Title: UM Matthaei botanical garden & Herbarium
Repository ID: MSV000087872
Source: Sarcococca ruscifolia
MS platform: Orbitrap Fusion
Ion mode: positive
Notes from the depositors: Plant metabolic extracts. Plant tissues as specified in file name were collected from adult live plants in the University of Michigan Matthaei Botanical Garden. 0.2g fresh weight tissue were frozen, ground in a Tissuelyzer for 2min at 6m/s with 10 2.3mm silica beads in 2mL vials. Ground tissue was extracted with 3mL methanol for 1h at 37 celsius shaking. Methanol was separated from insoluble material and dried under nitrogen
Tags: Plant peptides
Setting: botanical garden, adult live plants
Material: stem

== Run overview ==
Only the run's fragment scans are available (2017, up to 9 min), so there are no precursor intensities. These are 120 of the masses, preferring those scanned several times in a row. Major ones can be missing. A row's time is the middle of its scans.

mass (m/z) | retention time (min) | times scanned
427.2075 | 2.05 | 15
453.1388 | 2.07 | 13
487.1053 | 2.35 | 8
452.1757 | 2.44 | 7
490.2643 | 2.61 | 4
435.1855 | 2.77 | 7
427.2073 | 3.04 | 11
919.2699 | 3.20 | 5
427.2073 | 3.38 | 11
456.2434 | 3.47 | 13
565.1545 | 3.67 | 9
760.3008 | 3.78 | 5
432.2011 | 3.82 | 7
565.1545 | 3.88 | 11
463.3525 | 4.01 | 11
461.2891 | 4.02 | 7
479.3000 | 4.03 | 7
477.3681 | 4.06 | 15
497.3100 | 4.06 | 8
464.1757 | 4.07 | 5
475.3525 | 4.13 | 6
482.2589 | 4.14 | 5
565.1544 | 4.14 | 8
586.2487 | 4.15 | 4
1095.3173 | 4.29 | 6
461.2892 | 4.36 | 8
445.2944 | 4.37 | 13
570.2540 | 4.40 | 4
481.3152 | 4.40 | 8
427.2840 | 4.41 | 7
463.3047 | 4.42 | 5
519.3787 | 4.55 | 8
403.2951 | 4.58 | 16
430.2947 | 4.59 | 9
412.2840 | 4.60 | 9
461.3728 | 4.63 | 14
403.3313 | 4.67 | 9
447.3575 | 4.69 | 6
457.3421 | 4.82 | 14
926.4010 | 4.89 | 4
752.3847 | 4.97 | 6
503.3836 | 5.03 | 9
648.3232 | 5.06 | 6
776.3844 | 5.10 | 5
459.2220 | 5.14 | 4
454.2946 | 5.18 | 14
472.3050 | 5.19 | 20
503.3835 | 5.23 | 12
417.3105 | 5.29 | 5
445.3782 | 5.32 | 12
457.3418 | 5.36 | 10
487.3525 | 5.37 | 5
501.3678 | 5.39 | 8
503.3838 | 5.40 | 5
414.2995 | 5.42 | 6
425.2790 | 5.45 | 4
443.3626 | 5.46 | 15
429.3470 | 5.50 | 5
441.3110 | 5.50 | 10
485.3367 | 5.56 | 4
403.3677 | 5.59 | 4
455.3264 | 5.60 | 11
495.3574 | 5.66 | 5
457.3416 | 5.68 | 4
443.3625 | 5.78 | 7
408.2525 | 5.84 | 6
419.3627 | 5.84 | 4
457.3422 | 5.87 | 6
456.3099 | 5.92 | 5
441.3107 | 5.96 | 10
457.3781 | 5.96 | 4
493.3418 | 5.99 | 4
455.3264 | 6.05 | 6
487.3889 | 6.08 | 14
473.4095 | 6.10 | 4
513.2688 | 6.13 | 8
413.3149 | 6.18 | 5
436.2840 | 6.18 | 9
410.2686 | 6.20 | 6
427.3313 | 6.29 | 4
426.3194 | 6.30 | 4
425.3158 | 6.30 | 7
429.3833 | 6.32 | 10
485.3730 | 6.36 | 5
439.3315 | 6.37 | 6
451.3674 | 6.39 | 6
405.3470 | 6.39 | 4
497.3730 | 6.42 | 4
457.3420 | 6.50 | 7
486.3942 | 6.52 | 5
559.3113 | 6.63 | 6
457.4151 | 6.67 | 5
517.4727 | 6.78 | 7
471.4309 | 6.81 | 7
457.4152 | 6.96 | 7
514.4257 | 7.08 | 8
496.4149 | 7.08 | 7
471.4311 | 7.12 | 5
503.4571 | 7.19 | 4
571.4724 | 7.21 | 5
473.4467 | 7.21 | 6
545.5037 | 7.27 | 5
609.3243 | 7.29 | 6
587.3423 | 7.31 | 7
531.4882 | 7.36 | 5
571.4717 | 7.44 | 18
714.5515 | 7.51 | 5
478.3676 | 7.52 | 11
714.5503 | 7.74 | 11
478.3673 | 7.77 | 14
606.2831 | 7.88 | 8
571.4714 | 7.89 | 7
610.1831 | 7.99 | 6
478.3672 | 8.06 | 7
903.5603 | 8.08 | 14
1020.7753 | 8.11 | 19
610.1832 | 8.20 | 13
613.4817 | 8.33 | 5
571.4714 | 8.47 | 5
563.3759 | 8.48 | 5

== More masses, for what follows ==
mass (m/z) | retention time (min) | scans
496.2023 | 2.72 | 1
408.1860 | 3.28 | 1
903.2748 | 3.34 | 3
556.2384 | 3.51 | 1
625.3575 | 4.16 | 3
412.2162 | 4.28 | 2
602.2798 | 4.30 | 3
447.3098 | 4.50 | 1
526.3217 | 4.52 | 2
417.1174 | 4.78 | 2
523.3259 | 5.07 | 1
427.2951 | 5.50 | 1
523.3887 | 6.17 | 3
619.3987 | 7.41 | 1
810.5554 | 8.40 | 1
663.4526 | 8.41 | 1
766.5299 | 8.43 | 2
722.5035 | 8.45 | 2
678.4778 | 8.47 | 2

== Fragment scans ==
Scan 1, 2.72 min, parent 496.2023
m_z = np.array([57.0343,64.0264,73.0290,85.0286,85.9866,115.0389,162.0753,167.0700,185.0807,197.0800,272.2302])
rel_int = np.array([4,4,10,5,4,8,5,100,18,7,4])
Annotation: Tentatively COc1cc(OC2OC(COC3OCC(O)C(O)C3O)C(O)C(O)C2O)cc(OC)c1OC or a related isomer (C20H30O13, [M+NH4]+). (p = 0.69).
Peak assignments:
- 73.0290 C3H5O2+
- 85.0286 C4H5O2+
- 115.0389 C5H7O3+
- 162.0753 C6H12NO4+
- 167.0700 C9H11O3+
- 185.0807 C9H13O4+
- 197.0800 C10H13O4+

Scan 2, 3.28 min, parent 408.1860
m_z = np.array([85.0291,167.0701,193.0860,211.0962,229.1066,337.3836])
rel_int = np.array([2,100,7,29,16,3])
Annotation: Tentatively COc1cc(CC(O)CO)cc(OC)c1OC1OC(CO)C(O)C(O)C1O or a related isomer (C17H26O10, [M+NH4]+). (p = 0.52).
Structure candidates for C17H26O10 [M+NH4]+, most likely first:
- 0.45 COc1cc(CC(O)CO)cc(OC)c1OC1OC(CO)C(O)C(O)C1O
- 0.10 Todatriol glucoside, COc1cc(CC(O)COC2OC(CO)C(O)C(O)C2O)cc(O)c1OC
- 0.06 COc1cc(CC(O)COC2OC(CO)C(O)C(O)C2O)cc(OC)c1O
- 0.39 not listed
Peak assignments:
- 167.0701 C9H11O3+
- 193.0860 C11H13O3+
- 211.0962 C11H15O4+ loss of C6H15NO6
- 229.1066 C11H17O5+ loss of C6H13NO5

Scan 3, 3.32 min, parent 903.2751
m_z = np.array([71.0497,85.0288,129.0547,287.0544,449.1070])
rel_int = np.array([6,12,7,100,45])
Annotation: Level 2: C39H50O24 | [M+H]+ | CC1OC(OCC2OC(Oc3c(-c4ccc(O)cc4)oc4cc(OC5OC(CO)C(O)C(O)C5OC5OC(C)C(O)C(O)C5O)cc(O)c4c3=O)C(O)C(O)C2O)C(O)C(O)C1O A positional isomer or stereoisomer could give the same spectrum.
Peak assignments:
- 85.0288 C4H5O2+
- 129.0547 C6H9O3+
- 287.0544 C15H11O6+
- 449.1070 C21H21O11+

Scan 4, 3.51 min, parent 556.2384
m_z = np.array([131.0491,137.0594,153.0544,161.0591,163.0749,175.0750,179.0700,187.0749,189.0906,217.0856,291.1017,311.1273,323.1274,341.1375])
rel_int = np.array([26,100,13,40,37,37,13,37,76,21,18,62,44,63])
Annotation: Level 2: C26H34O12 | [M+NH4]+ | COc1cc(C(O)C2COC(c3ccc(OC4OC(CO)C(O)C(O)C4O)c(OC)c3)C2CO)ccc1O A positional isomer or stereoisomer could give the same spectrum.
Peak assignments:
- 137.0594 C8H9O2+
- 153.0544 C8H9O3+
- 163.0749 C10H11O2+
- 175.0750 C11H11O2+
- 187.0749 C12H11O2+
- 189.0906 C12H13O2+
- 217.0856 C13H13O3+
- 291.1017 C19H15O3+

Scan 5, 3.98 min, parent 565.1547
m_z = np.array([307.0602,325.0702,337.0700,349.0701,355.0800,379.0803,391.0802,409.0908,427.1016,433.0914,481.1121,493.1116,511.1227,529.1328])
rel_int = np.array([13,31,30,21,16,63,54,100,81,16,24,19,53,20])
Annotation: [M+H]+ of Isoschaftoside (C26H28O14); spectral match. O=c1cc(-c2ccc(O)cc2)oc2c(C3OC(CO)C(O)C(O)C3O)c(O)c(C3OCC(O)C(O)C3O)c(O)c12 The isomer Schaftoside (O=c1cc(-c2ccc(O)cc2)oc2c(C3OCC(O)C(O)C3O)c(O)c(C3OC(CO)C(O)C(O)C3O)c(O)c12) fits about as well.
Peak assignments:
- 307.0602 C18H11O5+
- 325.0702 C18H13O6+
- 337.0700 C19H13O6+
- 355.0800 C19H15O7+
- 427.1016 C22H19O9+ loss of C4H10O5
- 433.0914 C24H17O8+
- 481.1121 C25H21O10+
- 493.1116 C26H21O10+
- 511.1227 C26H23O11+ loss of 3 H2O
- 529.1328 C26H25O12+ loss of 2 H2O

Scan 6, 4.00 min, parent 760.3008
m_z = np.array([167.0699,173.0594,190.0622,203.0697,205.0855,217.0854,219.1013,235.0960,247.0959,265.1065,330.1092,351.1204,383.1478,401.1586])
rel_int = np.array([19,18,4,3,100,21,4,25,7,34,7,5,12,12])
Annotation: [M+NH4]+ of Eleutheroside E (C34H46O18); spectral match. COc1cc(C2OCC3C(c4cc(OC)c(OC5OC(CO)C(O)C(O)C5O)c(OC)c4)OCC23)cc(OC)c1OC1OC(CO)C(O)C(O)C1O Regioisomers cannot be ruled out by MS2.
Peak assignments:
- 167.0699 C9H11O3+
- 173.0594 C11H9O2+
- 203.0697 C12H11O3+
- 205.0855 C12H13O3+
- 217.0854 C13H13O3+
- 219.1013 C13H15O3+
- 235.0960 C13H15O4+
- 247.0959 C14H15O4+
- 265.1065 C14H17O5+
- 383.1478 C22H23O6+
- 401.1586 C22H25O7+

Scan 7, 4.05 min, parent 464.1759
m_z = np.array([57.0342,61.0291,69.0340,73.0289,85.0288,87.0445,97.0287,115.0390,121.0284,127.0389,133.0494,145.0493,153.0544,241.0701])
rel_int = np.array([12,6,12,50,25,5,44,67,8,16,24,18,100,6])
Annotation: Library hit: Gaultherin; C19H26O12; [M+NH4]+; COC(=O)c1ccccc1OC1OC(COC2OCC(O)C(O)C2O)C(O)C(O)C1O. A positional isomer or stereoisomer could give the same spectrum.
Peak assignments:
- 57.0342 C3H5O+
- 61.0291 C2H5O2+
- 69.0340 C4H5O+
- 73.0289 C3H5O2+
- 85.0288 C4H5O2+
- 87.0445 C4H7O2+
- 97.0287 C5H5O2+
- 115.0390 C5H7O3+
- 121.0284 C7H5O2+
- 127.0389 C6H7O3+
- 133.0494 C5H9O4+
- 145.0493 C6H9O4+
- 153.0544 C8H9O3+
- 241.0701 C11H13O6+

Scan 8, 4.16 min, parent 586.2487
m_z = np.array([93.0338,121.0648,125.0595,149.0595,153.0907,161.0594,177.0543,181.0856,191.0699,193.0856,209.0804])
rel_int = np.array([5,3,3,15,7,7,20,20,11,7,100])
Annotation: Tentatively Citrusin B, COc1cc(C(O)C(CO)Oc2c(OC)cc(C=CCO)cc2OC)ccc1OC1OC(CO)C(O)C(O)C1O or a related isomer (C27H36O13, [M+NH4]+). (p = 0.52).
Structure candidates for C27H36O13 [M+NH4]+, most likely first:
- 0.30 Citrusin B, COc1cc(C(O)C(CO)Oc2c(OC)cc(C=CCO)cc2OC)ccc1OC1OC(CO)C(O)C(O)C1O
- 0.11 Guaiacylglycerol beta-sinapyl ether 7-O-glucoside, COc1cc(C(OC2OC(CO)C(O)C(O)C2O)C(CO)Oc2c(OC)cc(C=CCO)cc2OC)ccc1O
- 0.03 COc1cc(C(O)C(CO)Oc2c(OC)cc(C=CCOC3OC(CO)C(O)C(O)C3O)cc2OC)ccc1O
- 0.56 not listed
Peak assignments:
- 93.0338 C6H5O+
- 149.0595 C9H9O2+
- 153.0907 C9H13O2+
- 161.0594 C10H9O2+
- 177.0543 C10H9O3+
- 181.0856 C10H13O3+
- 191.0699 C11H11O3+
- 193.0856 C11H13O3+
- 209.0804 C11H13O4+

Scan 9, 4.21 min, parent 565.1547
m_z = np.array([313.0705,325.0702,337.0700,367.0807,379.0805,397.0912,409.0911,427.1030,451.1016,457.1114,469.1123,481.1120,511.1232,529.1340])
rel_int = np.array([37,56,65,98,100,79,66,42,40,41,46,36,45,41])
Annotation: [M+H]+ of Schaftoside (C26H28O14); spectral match. Oc1c(C2OC(CO)C(O)C(O)C2O)c(O)c2c(=O)cc(-c3ccc(O)cc3)oc2c1C1OCC(O)C(O)C1O Ambiguous: Isoschaftoside (O=c1cc(-c2ccc(O)cc2)oc2c(C3OC(CO)C(O)C(O)C3O)c(O)c(C3OCC(O)C(O)C3O)c(O)c12) fits too.
Peak assignments:
- 325.0702 C18H13O6+
- 337.0700 C19H13O6+
- 367.0807 C20H15O7+ loss of C6H14O7
- 397.0912 C21H17O8+ loss of C5H12O6
- 427.1030 C22H19O9+ loss of C4H10O5
- 451.1016 C24H19O9+
- 457.1114 C23H21O10+ loss of C3H8O4
- 469.1123 C24H21O10+
- 481.1120 C25H21O10+
- 511.1232 C26H23O11+ loss of 3 H2O
- 529.1340 C26H25O12+ loss of 2 H2O

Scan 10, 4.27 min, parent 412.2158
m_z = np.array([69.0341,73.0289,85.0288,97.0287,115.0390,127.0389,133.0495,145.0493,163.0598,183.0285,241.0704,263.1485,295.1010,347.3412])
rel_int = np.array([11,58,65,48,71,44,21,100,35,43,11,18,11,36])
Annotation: Level 2: 3-Hexenylvicianoside | C17H30O10 | [M+NH4]+ | CCC=CCCOC1OC(COC2OCC(O)C(O)C2O)C(O)C(O)C1O A positional isomer or stereoisomer could give the same spectrum.
Peak assignments:
- 69.0341 C4H5O+
- 73.0289 C3H5O2+
- 85.0288 C4H5O2+
- 97.0287 C5H5O2+
- 115.0390 C5H7O3+
- 127.0389 C6H7O3+
- 133.0495 C5H9O4+
- 145.0493 C6H9O4+
- 163.0598 C6H11O5+
- 263.1485 C12H23O6+ loss of C5H11NO4

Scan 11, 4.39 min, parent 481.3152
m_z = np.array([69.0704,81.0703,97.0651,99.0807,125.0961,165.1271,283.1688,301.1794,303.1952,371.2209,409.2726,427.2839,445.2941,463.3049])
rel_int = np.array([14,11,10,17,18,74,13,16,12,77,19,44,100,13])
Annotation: Ecdysterone, C27H44O7, [M+H]+, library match (level 2). SMILES CC(C)(O)CCC(O)C(C)(O)C1CCC2(O)C3=CC(=O)C4CC(O)C(O)CC4(C)C3CCC12C The isomer CC(C)(O)CCC(O)C(C)(O)C1CCC2(O)C3=C(CCC12C)C1(C)CC(O)C(O)CC1C(=O)C3 fits about as well.
Peak assignments:
- 69.0704 C5H9+
- 81.0703 C6H9+
- 97.0651 C6H9O+
- 99.0807 C6H11O+
- 125.0961 C8H13O+
- 165.1271 C11H17O+
- 303.1952 C19H27O3+ loss of C8H18O4
- 409.2726 C27H37O3+
- 427.2839 C27H39O4+ loss of 3 H2O
- 445.2941 C27H41O5+ loss of 2 H2O
- 463.3049 C27H43O6+ loss of H2O

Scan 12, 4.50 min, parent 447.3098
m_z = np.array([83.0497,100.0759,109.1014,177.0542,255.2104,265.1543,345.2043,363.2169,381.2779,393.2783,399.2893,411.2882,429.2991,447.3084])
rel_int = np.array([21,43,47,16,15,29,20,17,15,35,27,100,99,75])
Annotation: [M+H-H2O]+ of C27H44O6; probably Ecdysone, CC(C(O)CCC(C)(C)O)C1CCC2(O)C3=CC(=O)C4CC(O)C(O)CC4(C)C3CCC12C or a near isomer. (p = 0.81).
Structure candidates, most likely first:
- 0.17 Ecdysone, CC(C(O)CCC(C)(C)O)C1CCC2(O)C3=CC(=O)C4CC(O)C(O)CC4(C)C3CCC12C as [M+H-H2O]+
- 0.05 CC(C)(O)CCCC(C)(O)C1CCC2(O)C3=CC(=O)C4CC(O)C(O)CC4(C)C3CCC12C as [M+H-H2O]+
- 0.04 20,22-didehydrotaxisterone, CC(=CCCC(C)(C)O)C1CCC2(O)C3=CC(=O)C4CC(O)C(O)CC4(C)C3CCC12C as [M+H]+
- 0.74 not listed
Peak assignments:
- 83.0497 C5H7O+
- 109.1014 C8H13+
- 177.0542 C10H9O3+
- 255.2104 C19H27+ loss of C8H16O5
- 363.2169 C21H31O5+ loss of C6H12
- 381.2779 C26H37O2+
- 393.2783 C27H37O2+ loss of 3 H2O
- 399.2893 C26H39O3+ loss of CH4O2
- 411.2882 C27H39O3+ loss of 2 H2O
- 429.2991 C27H41O4+ loss of H2O
- 447.3084 precursor

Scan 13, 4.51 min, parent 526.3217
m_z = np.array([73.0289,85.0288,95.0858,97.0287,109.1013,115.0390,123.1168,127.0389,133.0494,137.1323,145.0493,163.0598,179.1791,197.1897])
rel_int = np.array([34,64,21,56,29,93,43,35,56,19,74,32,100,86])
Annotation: Tentatively CC(O)CCC1C(C)CC(OC2OC(COC3OCC(O)(CO)C3O)C(O)C(O)C2O)CC1(C)C or a related isomer (C24H44O11, [M+NH4]+). (p = 0.51).
Peak assignments:
- 73.0289 C3H5O2+
- 85.0288 C4H5O2+
- 95.0858 C7H11+
- 97.0287 C5H5O2+
- 109.1013 C8H13+
- 115.0390 C5H7O3+
- 123.1168 C9H15+
- 127.0389 C6H7O3+
- 133.0494 C5H9O4+
- 137.1323 C10H17+
- 145.0493 C6H9O4+
- 163.0598 C6H11O5+
- 179.1791 C13H23+
- 197.1897 C13H25O+

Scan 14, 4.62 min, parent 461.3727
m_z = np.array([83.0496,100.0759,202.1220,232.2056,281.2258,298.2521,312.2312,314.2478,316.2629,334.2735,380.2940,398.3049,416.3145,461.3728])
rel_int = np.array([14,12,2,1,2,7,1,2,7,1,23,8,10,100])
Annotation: Tentatively CC=C(C)C(=O)NC1C(O)CC2(C)C(CCC3C2CCC2(C)C3CCC2C(C)N(C)C)C1O or a related isomer (C28H48N2O3, [M+H]+). (p = 0.51).
Structure candidates for C28H48N2O3 [M+H]+, most likely first:
- 0.14 CC=C(C)C(=O)NC1C(O)CC2(C)C(CCC3C2CCC2(C)C3CCC2C(C)N(C)C)C1O
- 0.86 not listed
Peak assignments:
- 83.0496 C5H7O+
- 100.0759 C5H10NO+
- 202.1220 C13H16NO+
- 232.2056 C16H26N+
- 298.2521 C21H32N+ loss of C7H17NO3
- 314.2478 C21H32NO+ loss of C7H17NO2
- 316.2629 C21H34NO+ loss of C7H15NO2
- 334.2735 C21H36NO2+ loss of C7H13NO
- 380.2940 C26H38NO+
- 398.3049 C26H40NO2+
- 416.3145 C26H42NO3+ loss of C2H7N
- 461.3728 precursor

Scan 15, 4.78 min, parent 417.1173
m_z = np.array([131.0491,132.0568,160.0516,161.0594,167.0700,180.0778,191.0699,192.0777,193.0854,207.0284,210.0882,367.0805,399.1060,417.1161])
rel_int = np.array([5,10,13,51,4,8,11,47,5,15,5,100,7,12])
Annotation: Tentatively Cleomiscosin C, COc1cc(C2Oc3c(OC)cc4ccc(=O)oc4c3OC2CO)cc(OC)c1O or a related isomer (C21H20O9, [M+H]+). (p = 0.52). Likely class: Coumarinolignans.
Structure candidates for C21H20O9 [M+H]+, most likely first:
- 0.23 Cleomiscosin C, COc1cc(C2Oc3c(OC)cc4ccc(=O)oc4c3OC2CO)cc(OC)c1O
- 0.10 Clemiscosin D, COc1cc(C2Oc3c(c(OC)cc4ccc(=O)oc34)OC2CO)cc(OC)c1O
- 0.04 Aleuritin, COc1cc(C2Oc3c(OC)cc4oc(=O)ccc4c3OC2CO)cc(OC)c1O
- 0.63 not listed
Peak assignments:
- 131.0491 C9H7O+
- 132.0568 C9H8O+•
- 160.0516 C10H8O2+•
- 161.0594 C10H9O2+
- 167.0700 C9H11O3+
- 191.0699 C11H11O3+
- 192.0777 C11H12O3+•
- 193.0854 C11H13O3+
- 207.0284 C10H7O5+
- 367.0805 C20H15O7+
- 417.1161 precursor

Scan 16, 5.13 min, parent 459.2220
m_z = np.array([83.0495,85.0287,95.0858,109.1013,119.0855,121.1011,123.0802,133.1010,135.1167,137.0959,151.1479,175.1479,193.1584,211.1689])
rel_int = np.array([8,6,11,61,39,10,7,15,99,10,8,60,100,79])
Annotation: Tentatively CC1=CC(=O)CC(C)(C)C1CCC(C)OC1OC(COC(=O)CC(=O)O)C(O)C(O)C1O or a related isomer (C22H34O10, [M+H]+). (p = 0.70).
Peak assignments:
- 83.0495 C5H7O+
- 85.0287 C4H5O2+
- 95.0858 C7H11+
- 109.1013 C8H13+
- 119.0855 C9H11+
- 121.1011 C9H13+
- 123.0802 C8H11O+
- 133.1010 C10H13+
- 135.1167 C10H15+
- 137.0959 C9H13O+
- 151.1479 C11H19+
- 175.1479 C13H19+
- 193.1584 C13H21O+
- 211.1689 C13H23O2+

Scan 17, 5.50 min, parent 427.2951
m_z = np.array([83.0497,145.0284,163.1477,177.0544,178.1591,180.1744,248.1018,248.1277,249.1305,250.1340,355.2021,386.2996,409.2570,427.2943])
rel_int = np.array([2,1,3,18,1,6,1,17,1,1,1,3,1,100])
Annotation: Tentatively COc1cc(C=CC(=O)NCCCCNC23CC4CC(C)(CC(C)(C4)C2)C3)ccc1O or a related isomer (C26H38N2O3, [M+H]+). (p = 0.50).
Structure candidates for C26H38N2O3 [M+H]+, most likely first:
- 0.39 COc1cc(C=CC(=O)NCCCCNC23CC4CC(C)(CC(C)(C4)C2)C3)ccc1O
- 0.61 not listed
Peak assignments:
- 83.0497 C5H7O+
- 145.0284 C9H5O2+
- 163.1477 C12H19+
- 177.0544 C10H9O3+
- 178.1591 C12H20N+
- 180.1744 C12H22N+
- 248.1277 C14H18NO3+ loss of C12H21N
- 355.2021 C21H27N2O3+ loss of C5H12
- 427.2943 precursor

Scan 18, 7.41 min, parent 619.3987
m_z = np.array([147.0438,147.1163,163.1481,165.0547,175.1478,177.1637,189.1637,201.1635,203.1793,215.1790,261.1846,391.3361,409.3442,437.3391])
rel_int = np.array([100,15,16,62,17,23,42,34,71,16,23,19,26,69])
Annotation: Tentatively 3-O-cis-Coumaroylmaslinic acid, CC1(C)CCC2(C(=O)O)CCC3(C)C(=CCC4C5(C)CC(O)C(OC(=O)C=Cc6ccc(O)cc6)C(C)(C)C5CCC43C)C2C1 or a related isomer (C39H54O6, [M+H]+). (p = 0.52). Likely class: Prenol lipids.
Structure candidates for C39H54O6 [M+H]+, most likely first:
- 0.17 3-O-cis-Coumaroylmaslinic acid, CC1(C)CCC2(C(=O)O)CCC3(C)C(=CCC4C5(C)CC(O)C(OC(=O)C=Cc6ccc(O)cc6)C(C)(C)C5CCC43C)C2C1
- 0.09 CC1CCC2(C(=O)O)CCC3(C)C(=CCC4C5(C)CC(O)C(OC(=O)C=Cc6ccc(O)cc6)C(C)(C)C5CCC43C)C2C1C
- 0.74 not listed
Peak assignments:
- 147.0438 C9H7O2+
- 147.1163 C11H15+
- 163.1481 C12H19+
- 165.0547 C9H9O3+
- 175.1478 C13H19+
- 177.1637 C13H21+
- 189.1637 C14H21+
- 201.1635 C15H21+
- 203.1793 C15H23+
- 215.1790 C16H23+
- 261.1846 C17H25O2+
- 391.3361 C29H43+

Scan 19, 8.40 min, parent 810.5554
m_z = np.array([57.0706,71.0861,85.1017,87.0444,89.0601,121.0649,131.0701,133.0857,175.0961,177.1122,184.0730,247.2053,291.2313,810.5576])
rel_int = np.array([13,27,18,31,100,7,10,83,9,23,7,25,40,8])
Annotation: Tentatively CCCCCCCCCc1ccc(OCCOCCOCCOCCOCCOCCOCCOCCOCCOCCOCCOCCOCCO)cc1 or a related isomer (C41H76O14, [M+NH4]+). (p = 0.52).
Structure candidates for C41H76O14 [M+NH4]+, most likely first:
- 0.23 CCCCCCCCCc1ccc(OCCOCCOCCOCCOCCOCCOCCOCCOCCOCCOCCOCCOCCO)cc1
- 0.05 CCCCCCC(C)(C)c1ccc(OCCOCCOCCOCCOCCOCCOCCOCCOCCOCCOCCOCCOCCO)cc1
- 0.05 CCC(C)CCC(CC)c1ccc(OCCOCCOCCOCCOCCOCCOCCOCCOCCOCCOCCOCCOCCO)cc1
- 0.03 CCCCCC(C)(CC)c1ccc(OCCOCCOCCOCCOCCOCCOCCOCCOCCOCCOCCOCCOCCO)cc1
- 0.64 not listed
Peak assignments:
- 57.0706 C4H9+
- 71.0861 C5H11+
- 85.1017 C6H13+
- 87.0444 C4H7O2+
- 89.0601 C4H9O2+
- 121.0649 C8H9O+
- 131.0701 C6H11O3+
- 133.0857 C6H13O3+
- 175.0961 C8H15O4+
- 177.1122 C8H17O4+
- 247.2053 C17H27O+
- 291.2313 C19H31O2+
- 810.5576 precursor

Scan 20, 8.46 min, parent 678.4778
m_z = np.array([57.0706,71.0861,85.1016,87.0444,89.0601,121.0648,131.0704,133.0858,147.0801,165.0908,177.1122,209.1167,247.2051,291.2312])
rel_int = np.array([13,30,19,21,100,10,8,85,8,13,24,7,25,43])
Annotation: Tentatively CCCCCCCCCc1ccc(OCCOCCOCCOCCOCCOCCOCCOCCOCCOCCO)cc1 or a related isomer (C35H64O11, [M+NH4]+). (p = 0.52).
Structure candidates for C35H64O11 [M+NH4]+, most likely first:
- 0.18 CCCCCCCCCc1ccc(OCCOCCOCCOCCOCCOCCOCCOCCOCCOCCO)cc1
- 0.14 CCCCCCC(C)(C)c1ccc(OCCOCCOCCOCCOCCOCCOCCOCCOCCOCCO)cc1
- 0.06 CC(C)CC(C)CC(C)c1ccc(OCCOCCOCCOCCOCCOCCOCCOCCOCCOCCO)cc1
- 0.62 not listed
Peak assignments:
- 57.0706 C4H9+
- 71.0861 C5H11+
- 85.1016 C6H13+
- 87.0444 C4H7O2+
- 89.0601 C4H9O2+
- 121.0648 C8H9O+
- 131.0704 C6H11O3+
- 133.0858 C6H13O3+
- 147.0801 C10H11O+
- 165.0908 C10H13O2+
- 177.1122 C8H17O4+
- 209.1167 C12H17O3+
- 247.2051 C17H27O+
- 291.2312 C19H31O2+

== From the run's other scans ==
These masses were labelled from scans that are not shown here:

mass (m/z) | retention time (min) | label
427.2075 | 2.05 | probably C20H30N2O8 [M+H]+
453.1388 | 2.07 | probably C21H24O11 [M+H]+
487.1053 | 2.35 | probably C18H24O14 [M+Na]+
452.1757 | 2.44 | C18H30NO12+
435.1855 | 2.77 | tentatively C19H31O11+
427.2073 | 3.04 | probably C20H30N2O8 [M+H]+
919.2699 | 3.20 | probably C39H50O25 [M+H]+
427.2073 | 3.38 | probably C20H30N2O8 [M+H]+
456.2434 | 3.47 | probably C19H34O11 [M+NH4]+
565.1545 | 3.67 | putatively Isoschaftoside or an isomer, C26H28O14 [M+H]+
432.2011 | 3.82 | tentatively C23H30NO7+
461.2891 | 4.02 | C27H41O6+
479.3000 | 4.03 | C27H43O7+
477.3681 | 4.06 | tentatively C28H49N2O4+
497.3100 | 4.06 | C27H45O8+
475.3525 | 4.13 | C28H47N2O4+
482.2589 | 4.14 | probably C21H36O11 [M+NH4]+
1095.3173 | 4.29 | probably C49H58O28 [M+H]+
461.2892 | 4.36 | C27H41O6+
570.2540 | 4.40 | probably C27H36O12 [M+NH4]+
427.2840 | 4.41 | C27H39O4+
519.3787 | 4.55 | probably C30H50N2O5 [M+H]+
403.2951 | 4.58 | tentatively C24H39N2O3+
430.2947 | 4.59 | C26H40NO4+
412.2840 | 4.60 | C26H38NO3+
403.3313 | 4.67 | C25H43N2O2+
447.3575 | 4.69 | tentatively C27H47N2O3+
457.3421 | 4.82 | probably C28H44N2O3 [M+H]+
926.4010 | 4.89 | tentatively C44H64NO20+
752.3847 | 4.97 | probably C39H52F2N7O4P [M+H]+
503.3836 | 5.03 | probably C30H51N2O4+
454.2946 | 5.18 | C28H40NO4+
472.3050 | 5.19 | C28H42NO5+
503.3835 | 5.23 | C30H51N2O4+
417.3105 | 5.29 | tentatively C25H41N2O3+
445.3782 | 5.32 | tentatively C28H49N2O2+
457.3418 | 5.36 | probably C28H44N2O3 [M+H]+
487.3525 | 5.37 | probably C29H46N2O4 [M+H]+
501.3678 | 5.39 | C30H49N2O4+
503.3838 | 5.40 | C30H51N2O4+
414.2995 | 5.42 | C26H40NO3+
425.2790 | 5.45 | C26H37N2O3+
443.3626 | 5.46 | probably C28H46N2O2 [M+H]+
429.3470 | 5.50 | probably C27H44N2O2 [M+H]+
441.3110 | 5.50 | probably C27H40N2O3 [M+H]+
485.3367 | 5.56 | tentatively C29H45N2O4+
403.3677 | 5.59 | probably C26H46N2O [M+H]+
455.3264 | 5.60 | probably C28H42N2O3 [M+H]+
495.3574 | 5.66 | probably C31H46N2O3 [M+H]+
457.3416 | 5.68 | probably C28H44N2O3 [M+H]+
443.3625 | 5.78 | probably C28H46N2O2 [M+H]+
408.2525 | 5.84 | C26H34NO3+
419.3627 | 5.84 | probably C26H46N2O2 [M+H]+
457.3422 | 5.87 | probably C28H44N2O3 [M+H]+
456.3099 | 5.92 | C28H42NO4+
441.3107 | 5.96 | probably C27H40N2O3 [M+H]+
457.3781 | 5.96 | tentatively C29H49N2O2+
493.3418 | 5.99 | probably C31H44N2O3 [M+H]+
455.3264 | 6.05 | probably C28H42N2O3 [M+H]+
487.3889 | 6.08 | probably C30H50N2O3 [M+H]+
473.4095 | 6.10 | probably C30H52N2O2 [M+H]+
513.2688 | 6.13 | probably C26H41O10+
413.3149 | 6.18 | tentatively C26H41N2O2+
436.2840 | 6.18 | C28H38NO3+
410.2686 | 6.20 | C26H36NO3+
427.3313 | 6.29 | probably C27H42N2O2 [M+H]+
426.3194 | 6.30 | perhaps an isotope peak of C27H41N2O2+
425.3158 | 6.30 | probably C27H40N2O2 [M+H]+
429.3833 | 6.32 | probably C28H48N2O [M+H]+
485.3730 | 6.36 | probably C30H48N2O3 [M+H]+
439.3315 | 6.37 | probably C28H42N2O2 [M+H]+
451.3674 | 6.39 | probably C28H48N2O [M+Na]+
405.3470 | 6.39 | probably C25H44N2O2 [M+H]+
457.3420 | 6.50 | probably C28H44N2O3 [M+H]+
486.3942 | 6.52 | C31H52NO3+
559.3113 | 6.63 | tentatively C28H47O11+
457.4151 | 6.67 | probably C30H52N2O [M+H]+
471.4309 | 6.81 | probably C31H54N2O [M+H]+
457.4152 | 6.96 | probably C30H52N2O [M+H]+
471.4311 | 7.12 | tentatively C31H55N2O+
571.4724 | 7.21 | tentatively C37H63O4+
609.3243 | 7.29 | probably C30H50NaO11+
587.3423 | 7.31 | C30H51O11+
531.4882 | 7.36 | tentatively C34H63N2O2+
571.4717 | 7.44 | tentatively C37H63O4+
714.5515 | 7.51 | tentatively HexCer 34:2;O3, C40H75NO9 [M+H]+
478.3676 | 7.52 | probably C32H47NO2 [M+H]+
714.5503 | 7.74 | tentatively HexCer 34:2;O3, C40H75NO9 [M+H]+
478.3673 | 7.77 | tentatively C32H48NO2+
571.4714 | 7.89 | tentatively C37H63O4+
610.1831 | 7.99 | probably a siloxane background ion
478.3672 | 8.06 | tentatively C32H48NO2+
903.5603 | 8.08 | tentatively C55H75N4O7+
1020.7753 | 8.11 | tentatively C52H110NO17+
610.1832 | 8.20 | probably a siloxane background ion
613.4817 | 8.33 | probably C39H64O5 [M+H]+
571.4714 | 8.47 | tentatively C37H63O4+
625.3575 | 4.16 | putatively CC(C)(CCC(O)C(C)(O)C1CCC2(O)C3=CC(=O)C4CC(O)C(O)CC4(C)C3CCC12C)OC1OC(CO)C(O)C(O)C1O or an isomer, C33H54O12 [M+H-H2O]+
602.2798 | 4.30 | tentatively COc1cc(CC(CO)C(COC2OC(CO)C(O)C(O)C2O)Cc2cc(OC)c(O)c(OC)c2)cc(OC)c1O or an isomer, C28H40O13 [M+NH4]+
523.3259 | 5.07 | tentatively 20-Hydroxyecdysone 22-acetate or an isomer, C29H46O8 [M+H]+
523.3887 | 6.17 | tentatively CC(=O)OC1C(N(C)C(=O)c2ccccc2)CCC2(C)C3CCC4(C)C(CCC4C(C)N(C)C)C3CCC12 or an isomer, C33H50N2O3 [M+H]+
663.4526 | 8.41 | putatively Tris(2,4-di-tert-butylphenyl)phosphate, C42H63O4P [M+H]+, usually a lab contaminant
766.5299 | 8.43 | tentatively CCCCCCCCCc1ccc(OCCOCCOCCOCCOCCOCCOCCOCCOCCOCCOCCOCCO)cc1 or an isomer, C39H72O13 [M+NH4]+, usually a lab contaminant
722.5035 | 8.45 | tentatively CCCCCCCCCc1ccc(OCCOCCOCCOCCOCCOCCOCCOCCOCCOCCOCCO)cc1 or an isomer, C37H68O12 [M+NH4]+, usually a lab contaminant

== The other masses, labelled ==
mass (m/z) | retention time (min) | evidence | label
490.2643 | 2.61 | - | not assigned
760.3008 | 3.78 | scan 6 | putatively Eleutheroside E or an isomer, C34H46O18 [M+NH4]+
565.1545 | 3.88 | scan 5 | putatively Isoschaftoside or an isomer, C26H28O14 [M+H]+
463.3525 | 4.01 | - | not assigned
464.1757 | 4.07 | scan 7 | putatively Gaultherin or an isomer, C19H26O12 [M+NH4]+
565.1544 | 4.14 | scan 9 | putatively Schaftoside or an isomer, C26H28O14 [M+H]+
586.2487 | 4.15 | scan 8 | tentatively Citrusin B or an isomer, C27H36O13 [M+NH4]+
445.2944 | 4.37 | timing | probably [M+H-2H2O]+ of the molecule that gives 481.3152 (putatively Ecdysterone or an isomer)
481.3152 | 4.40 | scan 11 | putatively Ecdysterone or an isomer, C27H44O7 [M+H]+
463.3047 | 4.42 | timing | probably [M+H-H2O]+ of the molecule that gives 481.3152 (putatively Ecdysterone or an isomer)
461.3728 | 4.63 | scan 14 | tentatively CC=C(C)C(=O)NC1C(O)CC2(C)C(CCC3C2CCC2(C)C3CCC2C(C)N(C)C)C1O or an isomer, C28H48N2O3 [M+H]+
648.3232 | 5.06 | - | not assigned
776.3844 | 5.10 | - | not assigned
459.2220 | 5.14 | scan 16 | tentatively CC1=CC(=O)CC(C)(C)C1CCC(C)OC1OC(COC(=O)CC(=O)O)C(O)C(O)C1O or an isomer, C22H34O10 [M+H]+
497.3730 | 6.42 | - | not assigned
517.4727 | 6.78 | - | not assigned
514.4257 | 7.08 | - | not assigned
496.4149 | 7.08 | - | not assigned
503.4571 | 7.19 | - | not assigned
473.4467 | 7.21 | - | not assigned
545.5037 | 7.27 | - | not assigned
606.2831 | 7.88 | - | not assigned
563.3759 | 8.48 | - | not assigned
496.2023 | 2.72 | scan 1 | tentatively COc1cc(OC2OC(COC3OCC(O)C(O)C3O)C(O)C(O)C2O)cc(OC)c1OC or an isomer, C20H30O13 [M+NH4]+
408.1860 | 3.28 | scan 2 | tentatively COc1cc(CC(O)CO)cc(OC)c1OC1OC(CO)C(O)C(O)C1O or an isomer, C17H26O10 [M+NH4]+
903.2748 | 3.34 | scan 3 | putatively CC1OC(OCC2OC(Oc3c(-c4ccc(O)cc4)oc4cc(OC5OC(CO)C(O)C(O)C5OC5OC(C)C(O)C(O)C5O)cc(O)c4c3=O)C(O)C(O)C2O)C(O)C(O)C1O or an isomer, C39H50O24 [M+H]+
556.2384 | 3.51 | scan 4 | putatively COc1cc(C(O)C2COC(c3ccc(OC4OC(CO)C(O)C(O)C4O)c(OC)c3)C2CO)ccc1O or an isomer, C26H34O12 [M+NH4]+
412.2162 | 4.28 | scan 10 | putatively 3-Hexenylvicianoside or an isomer, C17H30O10 [M+NH4]+
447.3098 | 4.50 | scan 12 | likely Ecdysone or an isomer, C27H44O6 [M+H-H2O]+
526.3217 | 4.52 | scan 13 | tentatively CC(O)CCC1C(C)CC(OC2OC(COC3OCC(O)(CO)C3O)C(O)C(O)C2O)CC1(C)C or an isomer, C24H44O11 [M+NH4]+
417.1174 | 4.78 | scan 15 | tentatively Cleomiscosin C or an isomer, C21H20O9 [M+H]+
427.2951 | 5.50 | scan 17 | tentatively COc1cc(C=CC(=O)NCCCCNC23CC4CC(C)(CC(C)(C4)C2)C3)ccc1O or an isomer, C26H38N2O3 [M+H]+
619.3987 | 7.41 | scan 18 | tentatively 3-O-cis-Coumaroylmaslinic acid or an isomer, C39H54O6 [M+H]+
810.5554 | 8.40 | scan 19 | tentatively CCCCCCCCCc1ccc(OCCOCCOCCOCCOCCOCCOCCOCCOCCOCCOCCOCCOCCO)cc1 or an isomer, C41H76O14 [M+NH4]+, usually a lab contaminant
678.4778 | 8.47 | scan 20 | tentatively CCCCCCCCCc1ccc(OCCOCCOCCOCCOCCOCCOCCOCCOCCOCCO)cc1 or an isomer, C35H64O11 [M+NH4]+, usually a lab contaminant

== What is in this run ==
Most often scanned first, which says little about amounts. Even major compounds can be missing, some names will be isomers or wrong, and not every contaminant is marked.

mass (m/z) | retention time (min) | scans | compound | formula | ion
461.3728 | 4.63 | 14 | tentatively CC=C(C)C(=O)NC1C(O)CC2(C)C(CCC3C2CCC2(C)C3CCC2C(C)N(C)C)C1O or an isomer | C28H48N2O3 | [M+H]+
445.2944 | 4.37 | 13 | putatively Ecdysterone or an isomer | C27H44O7 | probably [M+H-2H2O]+
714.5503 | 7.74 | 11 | tentatively HexCer 34:2;O3 | C40H75NO9 | [M+H]+
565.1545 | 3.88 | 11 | putatively Isoschaftoside or an isomer | C26H28O14 | [M+H]+
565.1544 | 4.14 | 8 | putatively Schaftoside or an isomer | C26H28O14 | [M+H]+
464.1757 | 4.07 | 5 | putatively Gaultherin or an isomer | C19H26O12 | [M+NH4]+
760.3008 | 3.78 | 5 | putatively Eleutheroside E or an isomer | C34H46O18 | [M+NH4]+
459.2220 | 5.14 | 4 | tentatively CC1=CC(=O)CC(C)(C)C1CCC(C)OC1OC(COC(=O)CC(=O)O)C(O)C(O)C1O or an isomer | C22H34O10 | [M+H]+
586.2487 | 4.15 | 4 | tentatively Citrusin B or an isomer | C27H36O13 | [M+NH4]+
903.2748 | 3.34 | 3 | putatively CC1OC(OCC2OC(Oc3c(-c4ccc(O)cc4)oc4cc(OC5OC(CO)C(O)C(O)C5OC5OC(C)C(O)C(O)C5O)cc(O)c4c3=O)C(O)C(O)C2O)C(O)C(O)C1O or an isomer | C39H50O24 | [M+H]+
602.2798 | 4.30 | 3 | tentatively COc1cc(CC(CO)C(COC2OC(CO)C(O)C(O)C2O)Cc2cc(OC)c(O)c(OC)c2)cc(OC)c1O or an isomer | C28H40O13 | [M+NH4]+
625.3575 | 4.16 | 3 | putatively CC(C)(CCC(O)C(C)(O)C1CCC2(O)C3=CC(=O)C4CC(O)C(O)CC4(C)C3CCC12C)OC1OC(CO)C(O)C(O)C1O or an isomer | C33H54O12 | [M+H-H2O]+
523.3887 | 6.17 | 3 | tentatively CC(=O)OC1C(N(C)C(=O)c2ccccc2)CCC2(C)C3CCC4(C)C(CCC4C(C)N(C)C)C3CCC12 or an isomer | C33H50N2O3 | [M+H]+
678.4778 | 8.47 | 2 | tentatively CCCCCCCCCc1ccc(OCCOCCOCCOCCOCCOCCOCCOCCOCCOCCO)cc1 or an isomer, usually a lab contaminant | C35H64O11 | [M+NH4]+
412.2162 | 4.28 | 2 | putatively 3-Hexenylvicianoside or an isomer | C17H30O10 | [M+NH4]+
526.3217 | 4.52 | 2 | tentatively CC(O)CCC1C(C)CC(OC2OC(COC3OCC(O)(CO)C3O)C(O)C(O)C2O)CC1(C)C or an isomer | C24H44O11 | [M+NH4]+
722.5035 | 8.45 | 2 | tentatively CCCCCCCCCc1ccc(OCCOCCOCCOCCOCCOCCOCCOCCOCCOCCOCCO)cc1 or an isomer, usually a lab contaminant | C37H68O12 | [M+NH4]+
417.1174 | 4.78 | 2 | tentatively Cleomiscosin C or an isomer | C21H20O9 | [M+H]+
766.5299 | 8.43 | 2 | tentatively CCCCCCCCCc1ccc(OCCOCCOCCOCCOCCOCCOCCOCCOCCOCCOCCOCCO)cc1 or an isomer, usually a lab contaminant | C39H72O13 | [M+NH4]+
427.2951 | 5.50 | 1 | tentatively COc1cc(C=CC(=O)NCCCCNC23CC4CC(C)(CC(C)(C4)C2)C3)ccc1O or an isomer | C26H38N2O3 | [M+H]+
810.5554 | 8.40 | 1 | tentatively CCCCCCCCCc1ccc(OCCOCCOCCOCCOCCOCCOCCOCCOCCOCCOCCOCCOCCO)cc1 or an isomer, usually a lab contaminant | C41H76O14 | [M+NH4]+
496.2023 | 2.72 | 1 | tentatively COc1cc(OC2OC(COC3OCC(O)C(O)C3O)C(O)C(O)C2O)cc(OC)c1OC or an isomer | C20H30O13 | [M+NH4]+
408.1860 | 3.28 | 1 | tentatively COc1cc(CC(O)CO)cc(OC)c1OC1OC(CO)C(O)C(O)C1O or an isomer | C17H26O10 | [M+NH4]+
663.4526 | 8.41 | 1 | putatively Tris(2,4-di-tert-butylphenyl)phosphate, usually a lab contaminant | C42H63O4P | [M+H]+
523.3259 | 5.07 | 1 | tentatively 20-Hydroxyecdysone 22-acetate or an isomer | C29H46O8 | [M+H]+
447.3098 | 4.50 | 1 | likely Ecdysone or an isomer | C27H44O6 | [M+H-H2O]+
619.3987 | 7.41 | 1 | tentatively 3-O-cis-Coumaroylmaslinic acid or an isomer | C39H54O6 | [M+H]+
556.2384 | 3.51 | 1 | putatively COc1cc(C(O)C2COC(c3ccc(OC4OC(CO)C(O)C(O)C4O)c(OC)c3)C2CO)ccc1O or an isomer | C26H34O12 | [M+NH4]+